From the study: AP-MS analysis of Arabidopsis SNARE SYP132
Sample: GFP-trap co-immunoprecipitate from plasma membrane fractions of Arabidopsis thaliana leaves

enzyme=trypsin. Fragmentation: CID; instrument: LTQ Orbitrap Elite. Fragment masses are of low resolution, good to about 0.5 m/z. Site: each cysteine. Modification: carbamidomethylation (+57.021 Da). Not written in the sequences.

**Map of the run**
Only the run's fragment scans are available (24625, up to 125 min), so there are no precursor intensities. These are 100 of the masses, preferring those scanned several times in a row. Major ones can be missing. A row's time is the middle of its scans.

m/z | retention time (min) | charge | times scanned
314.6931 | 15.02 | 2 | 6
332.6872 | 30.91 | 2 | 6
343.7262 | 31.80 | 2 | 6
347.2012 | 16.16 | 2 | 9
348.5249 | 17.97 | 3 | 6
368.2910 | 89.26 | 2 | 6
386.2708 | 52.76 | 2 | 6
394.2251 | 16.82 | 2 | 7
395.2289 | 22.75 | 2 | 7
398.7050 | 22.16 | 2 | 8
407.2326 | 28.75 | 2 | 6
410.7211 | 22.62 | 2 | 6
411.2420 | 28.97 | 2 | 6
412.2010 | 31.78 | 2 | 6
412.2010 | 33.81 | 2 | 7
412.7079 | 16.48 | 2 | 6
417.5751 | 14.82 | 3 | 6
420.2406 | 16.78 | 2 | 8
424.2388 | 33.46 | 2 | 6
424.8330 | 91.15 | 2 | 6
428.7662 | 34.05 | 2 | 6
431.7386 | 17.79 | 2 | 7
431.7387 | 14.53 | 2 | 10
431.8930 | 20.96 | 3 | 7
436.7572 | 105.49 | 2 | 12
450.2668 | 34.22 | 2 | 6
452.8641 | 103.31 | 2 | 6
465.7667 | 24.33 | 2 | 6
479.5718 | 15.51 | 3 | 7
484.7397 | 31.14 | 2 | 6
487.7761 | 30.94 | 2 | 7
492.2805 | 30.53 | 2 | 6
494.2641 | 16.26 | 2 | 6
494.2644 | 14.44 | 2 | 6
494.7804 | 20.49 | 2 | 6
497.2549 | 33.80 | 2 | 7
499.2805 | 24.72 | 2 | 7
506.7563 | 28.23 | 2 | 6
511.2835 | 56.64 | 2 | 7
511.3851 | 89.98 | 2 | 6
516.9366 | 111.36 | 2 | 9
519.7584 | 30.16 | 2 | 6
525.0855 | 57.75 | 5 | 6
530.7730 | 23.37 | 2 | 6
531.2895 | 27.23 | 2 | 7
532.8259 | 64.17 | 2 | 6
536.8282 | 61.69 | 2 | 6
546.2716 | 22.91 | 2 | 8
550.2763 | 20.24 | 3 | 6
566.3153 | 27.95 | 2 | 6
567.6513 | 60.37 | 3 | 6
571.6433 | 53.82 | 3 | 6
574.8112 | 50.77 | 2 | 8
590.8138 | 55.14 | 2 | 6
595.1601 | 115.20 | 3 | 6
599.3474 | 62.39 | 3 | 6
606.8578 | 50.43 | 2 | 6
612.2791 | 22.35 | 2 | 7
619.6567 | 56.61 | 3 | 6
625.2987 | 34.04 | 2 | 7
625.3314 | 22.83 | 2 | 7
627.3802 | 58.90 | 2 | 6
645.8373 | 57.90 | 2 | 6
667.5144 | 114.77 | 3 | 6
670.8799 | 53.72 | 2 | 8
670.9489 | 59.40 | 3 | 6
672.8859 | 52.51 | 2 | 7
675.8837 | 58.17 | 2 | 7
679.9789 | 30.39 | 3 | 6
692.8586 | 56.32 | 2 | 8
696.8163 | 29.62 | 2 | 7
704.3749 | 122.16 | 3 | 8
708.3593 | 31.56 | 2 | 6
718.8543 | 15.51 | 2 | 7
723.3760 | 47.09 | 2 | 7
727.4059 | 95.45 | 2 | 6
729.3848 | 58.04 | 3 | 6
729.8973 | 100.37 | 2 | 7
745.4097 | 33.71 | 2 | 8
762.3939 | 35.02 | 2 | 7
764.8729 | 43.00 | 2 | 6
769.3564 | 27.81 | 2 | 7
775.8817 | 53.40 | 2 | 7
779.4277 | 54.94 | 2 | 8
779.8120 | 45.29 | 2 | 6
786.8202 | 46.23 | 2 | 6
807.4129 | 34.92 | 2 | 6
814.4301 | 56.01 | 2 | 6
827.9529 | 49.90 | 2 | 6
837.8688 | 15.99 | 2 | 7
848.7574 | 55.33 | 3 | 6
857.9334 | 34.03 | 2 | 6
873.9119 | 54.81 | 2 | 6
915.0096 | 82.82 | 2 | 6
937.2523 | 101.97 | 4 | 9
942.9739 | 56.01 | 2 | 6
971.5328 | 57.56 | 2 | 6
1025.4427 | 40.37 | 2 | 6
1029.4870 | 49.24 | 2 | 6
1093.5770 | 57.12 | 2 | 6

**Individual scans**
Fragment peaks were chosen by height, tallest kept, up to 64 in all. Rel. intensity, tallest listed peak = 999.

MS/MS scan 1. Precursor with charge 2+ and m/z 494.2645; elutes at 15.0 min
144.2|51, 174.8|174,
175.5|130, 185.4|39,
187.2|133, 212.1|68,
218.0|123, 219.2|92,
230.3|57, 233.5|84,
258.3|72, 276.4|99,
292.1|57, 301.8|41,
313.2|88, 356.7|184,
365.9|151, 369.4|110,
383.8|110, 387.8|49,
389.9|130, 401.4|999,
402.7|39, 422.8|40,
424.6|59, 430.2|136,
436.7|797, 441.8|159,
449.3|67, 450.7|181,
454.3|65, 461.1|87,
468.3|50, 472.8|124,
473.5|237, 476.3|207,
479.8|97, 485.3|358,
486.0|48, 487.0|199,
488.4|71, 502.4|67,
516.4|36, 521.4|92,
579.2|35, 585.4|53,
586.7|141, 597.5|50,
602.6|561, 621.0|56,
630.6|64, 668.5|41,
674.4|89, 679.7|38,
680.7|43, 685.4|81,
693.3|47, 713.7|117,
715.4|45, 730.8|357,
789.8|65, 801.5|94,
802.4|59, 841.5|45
Assigned peaks: 175.5 -> y1, 473.5 -> y4, 602.6 -> y5, 730.8 -> y6, 365.9 -> y6²⁺, 801.5 -> y7, 401.4 -> y7²⁺, 436.7 -> y8²⁺, 187.2 -> b2, 258.3 -> b3, 685.4 -> b7, 713.7 -> y6-NH3, 369.4 -> b4-NH3, 668.5 -> b7-NH3, 230.3 -> a3, 485.3 -> p-H2O²⁺, 802.4 -> y7 isotope
Call: DAAQEAVKR
Conf.: 99%
Source protein: Large ribosomal subunit protein eL24z (RPL24A, Q42347) (or a close relative)

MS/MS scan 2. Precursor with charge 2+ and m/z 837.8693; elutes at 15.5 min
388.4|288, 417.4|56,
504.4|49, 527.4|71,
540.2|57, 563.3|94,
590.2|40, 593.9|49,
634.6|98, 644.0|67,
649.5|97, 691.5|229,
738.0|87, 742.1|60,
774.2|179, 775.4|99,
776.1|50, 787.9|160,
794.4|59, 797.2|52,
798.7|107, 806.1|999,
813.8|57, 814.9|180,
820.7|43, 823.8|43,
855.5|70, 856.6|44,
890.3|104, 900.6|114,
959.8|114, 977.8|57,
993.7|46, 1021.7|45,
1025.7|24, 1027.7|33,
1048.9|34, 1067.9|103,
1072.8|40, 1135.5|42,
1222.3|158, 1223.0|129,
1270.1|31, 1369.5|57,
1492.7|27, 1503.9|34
Assigned peaks: 388.4 -> y3, 890.3 -> y8, 1135.5 -> y11, 1369.5 -> y13, 540.2 -> b5, 900.6 -> b9
Call: M(ox)SAM(ox)SSASDNASDLKK
Conf.: 99%
Source protein: ATP synthase gamma chain 1, chloroplastic (ATPC1, Q01908)

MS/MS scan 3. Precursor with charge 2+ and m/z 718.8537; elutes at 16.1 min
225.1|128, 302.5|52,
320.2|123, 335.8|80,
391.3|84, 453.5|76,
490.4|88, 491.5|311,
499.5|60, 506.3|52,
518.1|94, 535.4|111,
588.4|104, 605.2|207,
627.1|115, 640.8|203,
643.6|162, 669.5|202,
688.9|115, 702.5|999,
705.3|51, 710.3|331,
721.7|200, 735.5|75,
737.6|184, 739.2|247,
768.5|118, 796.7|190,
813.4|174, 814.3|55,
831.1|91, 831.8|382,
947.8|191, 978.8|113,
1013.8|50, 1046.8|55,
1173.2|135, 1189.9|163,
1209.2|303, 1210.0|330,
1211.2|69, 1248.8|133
Assigned peaks: 490.4 -> y4, 702.5 -> y6, 831.8 -> y7, 1046.8 -> y9, 1210.0 -> y10, 669.5 -> y11²⁺, 391.3 -> b3, 735.5 -> b6, 947.8 -> b8, 1189.9 -> b10, 710.3 -> p-H2O²⁺
Call: VKYSQEPDNQTK
Conf.: 99%
Source protein: Large ribosomal subunit protein uL22y (RPL17B, P51413)

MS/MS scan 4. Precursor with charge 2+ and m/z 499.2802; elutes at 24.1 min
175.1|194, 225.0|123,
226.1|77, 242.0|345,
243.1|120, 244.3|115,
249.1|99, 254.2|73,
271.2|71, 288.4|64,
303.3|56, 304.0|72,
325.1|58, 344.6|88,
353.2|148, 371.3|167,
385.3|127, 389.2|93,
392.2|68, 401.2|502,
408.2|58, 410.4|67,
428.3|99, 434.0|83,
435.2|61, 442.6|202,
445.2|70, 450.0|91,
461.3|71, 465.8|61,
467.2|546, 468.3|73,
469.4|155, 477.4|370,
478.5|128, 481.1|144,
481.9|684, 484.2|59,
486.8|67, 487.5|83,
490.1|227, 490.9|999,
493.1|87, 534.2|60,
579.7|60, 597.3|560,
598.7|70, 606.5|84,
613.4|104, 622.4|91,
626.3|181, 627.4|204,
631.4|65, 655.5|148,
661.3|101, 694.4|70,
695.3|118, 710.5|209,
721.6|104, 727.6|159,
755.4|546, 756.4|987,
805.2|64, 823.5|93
Assigned peaks: 175.1 -> y1, 288.4 -> y2, 401.2 -> y3, 613.4 -> y5, 727.6 -> y6, 385.3 -> b3, 597.3 -> b5, 710.5 -> b6, 823.5 -> b7, 254.2 -> b2-NH3
Call: NRNPDLIR
Conf.: 99%
Source protein: Large ribosomal subunit protein eL6y (RPL6B, Q9C9C6) (or a close relative)

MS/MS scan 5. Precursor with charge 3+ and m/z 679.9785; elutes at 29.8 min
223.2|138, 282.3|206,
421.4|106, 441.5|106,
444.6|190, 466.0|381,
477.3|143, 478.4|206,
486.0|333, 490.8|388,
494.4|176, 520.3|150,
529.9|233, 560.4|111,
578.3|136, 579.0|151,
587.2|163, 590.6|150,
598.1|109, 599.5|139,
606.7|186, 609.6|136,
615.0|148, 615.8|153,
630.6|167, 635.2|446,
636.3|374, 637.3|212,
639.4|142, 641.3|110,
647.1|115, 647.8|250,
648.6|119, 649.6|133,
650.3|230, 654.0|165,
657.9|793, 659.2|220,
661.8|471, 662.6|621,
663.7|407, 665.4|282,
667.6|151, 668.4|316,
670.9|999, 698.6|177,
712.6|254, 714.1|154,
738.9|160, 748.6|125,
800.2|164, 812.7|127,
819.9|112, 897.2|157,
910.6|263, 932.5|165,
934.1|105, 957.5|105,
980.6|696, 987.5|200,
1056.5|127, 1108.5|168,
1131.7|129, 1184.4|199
Assigned peaks: 665.4 -> y6, 980.6 -> y9, 490.8 -> y9²⁺, 1108.5 -> y11, 712.6 -> b7, 466.0 -> b9²⁺, 987.5 -> b10, 494.4 -> b10²⁺, 529.9 -> b11²⁺, 578.3 -> b12²⁺, 932.5 -> b19²⁺, 520.3 -> y5-NH3
Call: QQNQGGVAM(ox)GAPAFQGGM(ox)TR
Conf.: 90%
Source protein: Protein PLANT CADMIUM RESISTANCE 1 (PCR1, Q9LQU2)

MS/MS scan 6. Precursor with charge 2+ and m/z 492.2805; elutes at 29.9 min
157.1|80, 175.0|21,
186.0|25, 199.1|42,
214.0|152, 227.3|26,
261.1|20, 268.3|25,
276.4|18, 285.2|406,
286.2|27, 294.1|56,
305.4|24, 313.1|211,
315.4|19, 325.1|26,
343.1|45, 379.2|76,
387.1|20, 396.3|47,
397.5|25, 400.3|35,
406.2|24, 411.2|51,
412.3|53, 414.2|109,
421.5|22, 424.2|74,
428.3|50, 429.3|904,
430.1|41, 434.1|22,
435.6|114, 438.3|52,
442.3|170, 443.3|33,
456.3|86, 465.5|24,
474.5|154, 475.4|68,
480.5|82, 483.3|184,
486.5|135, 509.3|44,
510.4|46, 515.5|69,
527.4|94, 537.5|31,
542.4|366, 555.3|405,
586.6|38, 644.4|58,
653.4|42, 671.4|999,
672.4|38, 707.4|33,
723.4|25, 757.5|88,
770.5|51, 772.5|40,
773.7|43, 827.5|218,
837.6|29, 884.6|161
Assigned peaks: 261.1 -> y2, 429.3 -> y4, 542.4 -> y5, 671.4 -> y6, 770.5 -> y7, 827.5 -> y8, 884.6 -> y9, 157.1 -> b2, 313.1 -> b4, 442.3 -> b5, 555.3 -> b6, 723.4 -> b8, 837.6 -> b9, 412.3 -> y4-NH3, 653.4 -> y6-H2O, 424.2 -> b5-H2O, 285.2 -> a4, 527.4 -> a6, 414.2 -> y8²⁺ or a5, 483.3 -> p-H2O²⁺, 430.1 -> y4 isotope, 443.3 -> b5 isotope, 672.4 -> y6 isotope
Call: VGGVEIPANK
Conf.: 99%
Source protein: Small ribosomal subunit protein uS13c (RPS13, P42732)

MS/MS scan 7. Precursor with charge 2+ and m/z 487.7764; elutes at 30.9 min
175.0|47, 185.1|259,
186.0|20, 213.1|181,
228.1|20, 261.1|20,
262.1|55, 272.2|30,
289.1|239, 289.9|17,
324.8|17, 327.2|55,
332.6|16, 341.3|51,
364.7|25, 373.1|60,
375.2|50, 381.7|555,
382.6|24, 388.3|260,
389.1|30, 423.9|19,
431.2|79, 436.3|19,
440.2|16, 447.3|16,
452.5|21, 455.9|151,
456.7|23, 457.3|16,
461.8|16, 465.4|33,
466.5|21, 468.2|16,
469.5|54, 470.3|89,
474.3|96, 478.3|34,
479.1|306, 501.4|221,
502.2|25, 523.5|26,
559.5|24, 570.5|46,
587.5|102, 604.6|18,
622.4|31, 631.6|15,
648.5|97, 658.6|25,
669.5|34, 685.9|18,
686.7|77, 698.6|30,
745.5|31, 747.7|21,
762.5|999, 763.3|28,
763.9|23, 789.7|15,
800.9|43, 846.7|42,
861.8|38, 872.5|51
Assigned peaks: 289.1 -> y2, 388.3 -> y3, 501.4 -> y4, 648.5 -> y5, 762.5 -> y6, 381.7 -> y6²⁺, 213.1 -> b2, 327.2 -> b3, 474.3 -> b4, 587.5 -> b5, 272.2 -> y2-NH3, 745.5 -> y6-NH3, 669.5 -> b6-NH3, 185.1 -> a2, 479.1 -> p-H2O²⁺, 389.1 -> y3 isotope
Call: LVNM(ox)LVNR
Conf.: 99%
Source protein: Small ribosomal subunit protein uS7cz/uS7cy (rps7-A, P61841)

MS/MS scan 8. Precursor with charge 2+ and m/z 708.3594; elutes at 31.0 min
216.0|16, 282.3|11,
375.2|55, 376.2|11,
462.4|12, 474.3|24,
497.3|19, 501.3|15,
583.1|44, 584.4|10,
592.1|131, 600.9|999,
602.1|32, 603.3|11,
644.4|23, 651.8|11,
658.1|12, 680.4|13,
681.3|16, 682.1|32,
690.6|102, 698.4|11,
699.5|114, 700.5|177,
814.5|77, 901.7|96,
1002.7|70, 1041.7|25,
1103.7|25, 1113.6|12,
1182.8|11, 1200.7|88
Assigned peaks: 375.2 -> y3, 474.3 -> y4, 700.5 -> y6, 814.5 -> y7, 901.7 -> y8, 1002.7 -> y9, 1103.7 -> y10, 1200.7 -> y11, 600.9 -> y11²⁺, 602.1 -> b6, 1041.7 -> b10, 592.1 -> y11-H2O²⁺, 699.5 -> p-H2O²⁺, 376.2 -> y3 isotope
Call: TNPTTSNPEVSIR
Conf.: 99%
Source protein: ATP synthase subunit beta, chloroplastic (atpB, P19366)

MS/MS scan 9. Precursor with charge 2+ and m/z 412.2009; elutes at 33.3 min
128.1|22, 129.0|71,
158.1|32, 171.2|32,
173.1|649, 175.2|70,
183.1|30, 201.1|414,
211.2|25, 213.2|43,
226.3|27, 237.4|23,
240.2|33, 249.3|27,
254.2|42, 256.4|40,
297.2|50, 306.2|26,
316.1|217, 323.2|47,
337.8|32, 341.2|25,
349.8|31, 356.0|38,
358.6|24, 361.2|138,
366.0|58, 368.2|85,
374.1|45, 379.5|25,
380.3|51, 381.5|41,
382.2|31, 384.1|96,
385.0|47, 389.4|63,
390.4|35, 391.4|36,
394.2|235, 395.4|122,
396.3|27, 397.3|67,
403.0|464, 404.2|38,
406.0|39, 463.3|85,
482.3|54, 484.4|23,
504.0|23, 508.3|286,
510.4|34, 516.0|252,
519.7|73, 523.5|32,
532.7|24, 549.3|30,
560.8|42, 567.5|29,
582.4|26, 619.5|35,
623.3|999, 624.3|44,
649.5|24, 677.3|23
Assigned peaks: 175.2 -> y1, 361.2 -> y3, 508.3 -> y4, 623.3 -> y5, 201.1 -> b2, 316.1 -> b3, 463.3 -> b4, 158.1 -> y1-NH3, 183.1 -> b2-H2O, 173.1 -> a2, 403.0 -> p-H2O²⁺, 624.3 -> y5 isotope
Call: SLDFGER
Conf.: 95%
Source protein: Large ribosomal subunit protein uL2z (RPL8A, P46286) (or a close relative)

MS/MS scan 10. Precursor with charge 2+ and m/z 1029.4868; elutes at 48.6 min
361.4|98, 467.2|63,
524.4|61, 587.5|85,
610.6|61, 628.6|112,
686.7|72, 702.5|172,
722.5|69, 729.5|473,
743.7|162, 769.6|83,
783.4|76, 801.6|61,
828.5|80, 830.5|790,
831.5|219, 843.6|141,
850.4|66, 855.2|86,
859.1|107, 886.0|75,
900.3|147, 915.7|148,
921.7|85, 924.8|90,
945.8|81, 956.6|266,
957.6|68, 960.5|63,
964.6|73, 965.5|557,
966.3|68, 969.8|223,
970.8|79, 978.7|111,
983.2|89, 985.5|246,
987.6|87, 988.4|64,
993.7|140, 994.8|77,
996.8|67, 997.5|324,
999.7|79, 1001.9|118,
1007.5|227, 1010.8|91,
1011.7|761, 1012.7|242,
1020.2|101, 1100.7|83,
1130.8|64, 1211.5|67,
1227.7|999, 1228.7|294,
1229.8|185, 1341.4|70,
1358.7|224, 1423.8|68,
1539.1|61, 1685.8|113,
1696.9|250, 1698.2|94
Assigned peaks: 783.4 -> b7, 1100.7 -> b10, 1358.7 -> b12, 1685.8 -> b15, 843.6 -> b15²⁺, 956.6 -> b17²⁺, 1211.5 -> b11-H2O
Call: VDRPADEM(ox)AVEEPTEIIGA
Conf.: 90%
Source protein: Small ribosomal subunit protein eS1z (RPS3AA, Q9CAV0)

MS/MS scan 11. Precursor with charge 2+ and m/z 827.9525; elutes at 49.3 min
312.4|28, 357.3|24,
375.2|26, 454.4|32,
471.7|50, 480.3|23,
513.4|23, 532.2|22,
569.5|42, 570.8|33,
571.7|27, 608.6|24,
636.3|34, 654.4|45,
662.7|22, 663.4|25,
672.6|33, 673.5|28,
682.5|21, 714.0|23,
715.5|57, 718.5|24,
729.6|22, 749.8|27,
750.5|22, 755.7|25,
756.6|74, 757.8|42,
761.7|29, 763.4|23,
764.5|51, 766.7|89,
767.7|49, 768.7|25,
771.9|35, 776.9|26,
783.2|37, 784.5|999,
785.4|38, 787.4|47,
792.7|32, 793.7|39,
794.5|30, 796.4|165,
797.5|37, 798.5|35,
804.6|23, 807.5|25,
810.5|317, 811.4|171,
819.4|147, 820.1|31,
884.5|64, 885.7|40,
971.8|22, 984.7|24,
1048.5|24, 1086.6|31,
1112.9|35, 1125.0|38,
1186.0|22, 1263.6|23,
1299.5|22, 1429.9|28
Assigned peaks: 357.3 -> y3, 471.7 -> y4, 756.6 -> y7, 1112.9 -> y10, 672.6 -> b6, 654.4 -> b6-H2O, 819.4 -> p-H2O²⁺, 757.8 -> y7 isotope
Call: IINSDEVQSVVNPIK
Conf.: 90%
Source protein: Large ribosomal subunit protein uL4y (RPL4D, P49691)

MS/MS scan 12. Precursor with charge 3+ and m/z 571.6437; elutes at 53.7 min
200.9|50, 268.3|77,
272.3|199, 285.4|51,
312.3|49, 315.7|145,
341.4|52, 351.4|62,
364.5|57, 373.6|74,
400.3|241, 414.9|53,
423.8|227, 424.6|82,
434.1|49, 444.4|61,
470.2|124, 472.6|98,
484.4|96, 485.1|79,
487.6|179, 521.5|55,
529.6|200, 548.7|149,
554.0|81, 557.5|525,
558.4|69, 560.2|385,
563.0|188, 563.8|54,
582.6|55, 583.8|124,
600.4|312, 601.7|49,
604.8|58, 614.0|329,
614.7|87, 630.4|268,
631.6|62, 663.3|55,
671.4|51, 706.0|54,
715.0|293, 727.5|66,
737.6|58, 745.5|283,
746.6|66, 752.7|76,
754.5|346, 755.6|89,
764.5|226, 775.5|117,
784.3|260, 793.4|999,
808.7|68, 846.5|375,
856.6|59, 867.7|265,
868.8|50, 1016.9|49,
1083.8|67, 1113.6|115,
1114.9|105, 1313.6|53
Assigned peaks: 272.3 -> y2, 400.3 -> y3, 200.9 -> y3²⁺, 630.4 -> y5, 315.7 -> y5²⁺, 745.5 -> y6, 846.5 -> y7, 423.8 -> y7²⁺, 1113.6 -> y10, 557.5 -> y10²⁺, 614.0 -> y11²⁺, 671.4 -> y12²⁺, 715.0 -> y13²⁺, 764.5 -> y14²⁺, 793.4 -> y15²⁺, 285.4 -> b3, 600.4 -> b6, 754.5 -> b8, 867.7 -> b9, 485.1 -> b10²⁺, 727.5 -> y6-H2O, 706.0 -> y13-H2O²⁺, 268.3 -> b3-NH3, 470.2 -> b5-NH3, 631.6 -> y5 isotope, 746.6 -> y6 isotope, 755.6 -> b8 isotope, 868.8 -> b9 isotope
Call: KGVSDLPGLTDTEKPR
Conf.: 99%
Source protein: Small ribosomal subunit protein eS6y (RPS6B, P51430)

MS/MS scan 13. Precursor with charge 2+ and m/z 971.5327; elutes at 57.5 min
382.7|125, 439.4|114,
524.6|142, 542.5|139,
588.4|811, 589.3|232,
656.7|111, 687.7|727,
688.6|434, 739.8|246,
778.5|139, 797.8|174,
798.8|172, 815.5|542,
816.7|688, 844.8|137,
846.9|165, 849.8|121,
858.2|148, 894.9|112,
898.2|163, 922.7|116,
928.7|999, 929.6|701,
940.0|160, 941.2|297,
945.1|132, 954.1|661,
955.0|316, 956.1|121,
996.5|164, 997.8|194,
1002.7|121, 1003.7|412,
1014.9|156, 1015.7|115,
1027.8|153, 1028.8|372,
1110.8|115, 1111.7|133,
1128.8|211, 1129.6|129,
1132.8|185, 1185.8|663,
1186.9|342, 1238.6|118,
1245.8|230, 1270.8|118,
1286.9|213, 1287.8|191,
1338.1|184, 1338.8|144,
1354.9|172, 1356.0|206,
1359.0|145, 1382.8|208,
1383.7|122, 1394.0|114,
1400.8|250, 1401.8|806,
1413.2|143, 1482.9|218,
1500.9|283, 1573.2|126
Assigned peaks: 588.4 -> y6, 687.7 -> y7, 815.5 -> y8, 928.7 -> y9, 1027.8 -> y10, 1128.8 -> y11, 1185.8 -> y12, 1286.9 -> y13, 1400.8 -> y14, 542.5 -> b5, 656.7 -> b6, 1354.9 -> b13, 1111.7 -> y11-NH3, 1382.8 -> y14-H2O, 1482.9 -> y15-NH3, 524.6 -> b5-H2O, 996.5 -> b10-H2O, 997.8 -> b10-NH3, 1394.0 -> b14-H2O, 1110.8 -> b11-NH3 or y11-H2O, 589.3 -> y6 isotope, 929.6 -> y9 isotope, 1186.9 -> y12 isotope, 1287.8 -> y13 isotope, 1383.7 -> y14-H2O isotope
Call: EVTIVNTGTVLQVGDGIAR
Conf.: 99%
Source protein: ATP synthase subunit alpha, chloroplastic (atpA, P56757)

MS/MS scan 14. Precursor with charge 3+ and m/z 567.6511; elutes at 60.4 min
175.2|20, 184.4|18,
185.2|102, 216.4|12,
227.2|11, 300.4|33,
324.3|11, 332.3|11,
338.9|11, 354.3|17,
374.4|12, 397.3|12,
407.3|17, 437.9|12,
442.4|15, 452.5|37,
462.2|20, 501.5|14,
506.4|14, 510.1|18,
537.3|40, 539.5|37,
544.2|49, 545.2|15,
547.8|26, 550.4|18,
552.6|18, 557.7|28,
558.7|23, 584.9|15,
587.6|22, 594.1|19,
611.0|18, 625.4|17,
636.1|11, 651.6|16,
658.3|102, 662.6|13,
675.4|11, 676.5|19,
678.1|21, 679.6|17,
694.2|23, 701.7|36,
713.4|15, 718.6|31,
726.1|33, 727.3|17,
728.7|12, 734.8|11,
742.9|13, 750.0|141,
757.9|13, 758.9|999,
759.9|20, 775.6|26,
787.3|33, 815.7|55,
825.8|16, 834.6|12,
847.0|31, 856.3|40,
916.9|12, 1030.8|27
Assigned peaks: 537.3 -> y10²⁺, 658.3 -> y12²⁺, 701.7 -> y13²⁺, 758.9 -> y14²⁺, 815.7 -> y15²⁺, 544.2 -> y15³⁺, 185.2 -> b2, 750.0 -> y14-H2O²⁺
Call: ALDSQIAALSEDIVKK
Conf.: 99%
Source protein: AT4g32260/F10M6_100 (PDE334, Q42139)

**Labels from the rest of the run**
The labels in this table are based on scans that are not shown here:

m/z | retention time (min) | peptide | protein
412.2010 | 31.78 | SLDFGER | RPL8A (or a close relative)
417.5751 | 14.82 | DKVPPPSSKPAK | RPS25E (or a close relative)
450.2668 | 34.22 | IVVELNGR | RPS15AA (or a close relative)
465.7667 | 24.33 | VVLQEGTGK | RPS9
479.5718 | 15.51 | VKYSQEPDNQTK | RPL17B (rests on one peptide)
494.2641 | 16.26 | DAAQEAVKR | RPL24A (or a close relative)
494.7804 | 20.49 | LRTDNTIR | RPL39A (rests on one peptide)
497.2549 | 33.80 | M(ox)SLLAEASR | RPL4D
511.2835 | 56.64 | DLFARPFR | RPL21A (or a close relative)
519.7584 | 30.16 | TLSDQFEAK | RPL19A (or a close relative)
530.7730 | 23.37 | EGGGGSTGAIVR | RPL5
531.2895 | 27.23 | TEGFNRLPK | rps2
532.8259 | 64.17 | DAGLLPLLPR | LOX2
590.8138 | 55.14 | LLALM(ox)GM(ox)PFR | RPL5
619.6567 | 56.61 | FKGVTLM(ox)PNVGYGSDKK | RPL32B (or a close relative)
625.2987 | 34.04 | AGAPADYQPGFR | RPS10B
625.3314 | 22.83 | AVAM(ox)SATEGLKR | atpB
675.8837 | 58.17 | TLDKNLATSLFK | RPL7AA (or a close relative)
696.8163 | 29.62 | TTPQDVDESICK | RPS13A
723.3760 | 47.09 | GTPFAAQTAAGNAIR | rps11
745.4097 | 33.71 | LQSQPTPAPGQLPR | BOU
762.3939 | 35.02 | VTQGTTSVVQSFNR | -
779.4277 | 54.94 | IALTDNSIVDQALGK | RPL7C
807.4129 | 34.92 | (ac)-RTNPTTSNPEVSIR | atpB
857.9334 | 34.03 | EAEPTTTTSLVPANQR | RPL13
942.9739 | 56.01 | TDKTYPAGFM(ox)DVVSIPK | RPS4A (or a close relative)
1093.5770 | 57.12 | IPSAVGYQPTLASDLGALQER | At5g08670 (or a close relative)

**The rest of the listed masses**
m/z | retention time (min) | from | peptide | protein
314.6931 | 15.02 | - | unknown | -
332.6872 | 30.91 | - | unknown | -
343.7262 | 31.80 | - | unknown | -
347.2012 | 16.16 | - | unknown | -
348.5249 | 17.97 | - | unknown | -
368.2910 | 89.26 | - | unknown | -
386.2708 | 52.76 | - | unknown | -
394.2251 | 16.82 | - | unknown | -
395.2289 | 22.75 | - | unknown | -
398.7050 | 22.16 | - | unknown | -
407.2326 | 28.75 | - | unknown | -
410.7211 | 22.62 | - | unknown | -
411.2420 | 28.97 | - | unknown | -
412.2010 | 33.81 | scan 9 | SLDFGER | RPL8A (or a close relative)
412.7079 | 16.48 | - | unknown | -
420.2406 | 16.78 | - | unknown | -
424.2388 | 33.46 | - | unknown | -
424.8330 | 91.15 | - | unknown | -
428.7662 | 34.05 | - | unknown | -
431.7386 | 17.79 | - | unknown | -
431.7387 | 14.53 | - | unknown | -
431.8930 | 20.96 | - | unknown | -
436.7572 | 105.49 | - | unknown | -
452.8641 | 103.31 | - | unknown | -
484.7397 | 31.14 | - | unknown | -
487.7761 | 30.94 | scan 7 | LVNM(ox)LVNR | rps7-A
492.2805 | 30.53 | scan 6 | VGGVEIPANK | RPS13
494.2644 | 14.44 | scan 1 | DAAQEAVKR | RPL24A (or a close relative)
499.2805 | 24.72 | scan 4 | NRNPDLIR | RPL6B (or a close relative)
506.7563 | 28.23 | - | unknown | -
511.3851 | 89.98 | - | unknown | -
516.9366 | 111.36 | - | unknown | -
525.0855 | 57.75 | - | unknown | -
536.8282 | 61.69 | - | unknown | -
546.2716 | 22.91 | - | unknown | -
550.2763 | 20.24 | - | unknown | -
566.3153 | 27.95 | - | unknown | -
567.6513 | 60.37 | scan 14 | ALDSQIAALSEDIVKK | PDE334
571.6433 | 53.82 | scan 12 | KGVSDLPGLTDTEKPR | RPS6B
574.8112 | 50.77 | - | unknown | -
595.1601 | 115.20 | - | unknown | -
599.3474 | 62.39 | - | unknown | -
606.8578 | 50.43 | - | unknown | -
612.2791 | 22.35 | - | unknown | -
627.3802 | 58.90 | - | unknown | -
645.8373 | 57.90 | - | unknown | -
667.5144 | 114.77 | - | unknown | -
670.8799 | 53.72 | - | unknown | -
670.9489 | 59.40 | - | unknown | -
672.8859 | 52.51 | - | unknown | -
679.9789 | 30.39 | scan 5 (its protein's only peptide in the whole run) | QQNQGGVAM(ox)GAPAFQGGM(ox)TR | PCR1 (rests on one peptide)
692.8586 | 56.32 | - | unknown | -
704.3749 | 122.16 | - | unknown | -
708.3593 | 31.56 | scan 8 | TNPTTSNPEVSIR | atpB
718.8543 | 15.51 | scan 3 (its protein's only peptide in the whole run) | VKYSQEPDNQTK | RPL17B (rests on one peptide)
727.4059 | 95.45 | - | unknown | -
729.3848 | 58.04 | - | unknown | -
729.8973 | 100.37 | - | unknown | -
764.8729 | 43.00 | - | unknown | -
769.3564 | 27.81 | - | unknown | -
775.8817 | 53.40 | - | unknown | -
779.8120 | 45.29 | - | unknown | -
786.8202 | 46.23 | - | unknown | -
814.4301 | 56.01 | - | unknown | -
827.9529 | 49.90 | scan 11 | IINSDEVQSVVNPIK | RPL4D
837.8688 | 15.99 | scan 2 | M(ox)SAM(ox)SSASDNASDLKK | ATPC1
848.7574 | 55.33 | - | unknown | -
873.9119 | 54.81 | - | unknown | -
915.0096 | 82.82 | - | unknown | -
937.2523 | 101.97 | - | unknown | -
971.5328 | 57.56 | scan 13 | EVTIVNTGTVLQVGDGIAR | atpA
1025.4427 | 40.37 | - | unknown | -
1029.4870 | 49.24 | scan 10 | VDRPADEM(ox)AVEEPTEIIGA | RPS3AA

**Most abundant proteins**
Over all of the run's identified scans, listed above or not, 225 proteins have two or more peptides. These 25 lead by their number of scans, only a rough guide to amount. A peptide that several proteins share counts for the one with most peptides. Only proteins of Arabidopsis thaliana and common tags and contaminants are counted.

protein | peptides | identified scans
ATP synthase subunit beta, chloroplastic (atpB, P19366) | 28 | 289
Small ribosomal subunit protein eS4z (RPS4A, Q93VH9) (or a close relative) | 14 | 161
Small ribosomal subunit protein eS6y (RPS6B, P51430) | 17 | 133
Large ribosomal subunit protein uL4y (RPL4D, P49691) | 19 | 130
Small ribosomal subunit protein uS13z/uS13y/uS13x (RPS18A, P34788) | 7 | 130
Large ribosomal subunit protein uL6z/uL6y (RPL9B, P49209) | 10 | 113
Small ribosomal subunit protein uS4z (RPS9B, Q9LXG1) | 13 | 103
Small ribosomal subunit protein uS11z (RPS14A, Q9SIH0) | 10 | 95
Large ribosomal subunit protein eL19x (RPL19A, Q9SRX2) | 8 | 89
Small ribosomal subunit protein eS8z (RPS8A, Q93VG5) | 7 | 88
Large ribosomal subunit protein eL22z (RPL22B, Q9M9W1) | 6 | 88
Large ribosomal subunit protein uL3c (RPL3A, Q9SKX4) | 8 | 85
ATP synthase subunit alpha, chloroplastic (atpA, P56757) | 17 | 82
Large ribosomal subunit protein uL3z (ARP1, P17094) | 13 | 80
Large ribosomal subunit protein eL8z (RPL7AA, P49692) | 10 | 80
Large ribosomal subunit protein uL23z (RPL23AA, Q8LD46) (or a close relative) | 8 | 80
Small ribosomal subunit protein uS3z (RPS3A, Q9SIP7) (or a close relative) | 10 | 79
ATP synthase subunit beta-1, mitochondrial (At5g08670, P83483) (or a close relative) | 11 | 76
Large ribosomal subunit protein uL5z (RPL11A, P42795) (or a close relative) | 4 | 74
Small ribosomal subunit protein uS3c (rps3, P56798) | 11 | 73
Glyceraldehyde-3-phosphate dehydrogenase GAPA1, chloroplastic (GAPA1, P25856) | 9 | 69
Large ribosomal subunit protein eL18x (RPL18C, Q940B0) | 11 | 68
Large ribosomal subunit protein eL6y (RPL6B, Q9C9C6) (or a close relative) | 13 | 67
Small ribosomal subunit protein uS4c (rps4, P56799) | 6 | 67
Small ribosomal subunit protein eS26x (RPS26C, Q9LYK9) | 5 | 61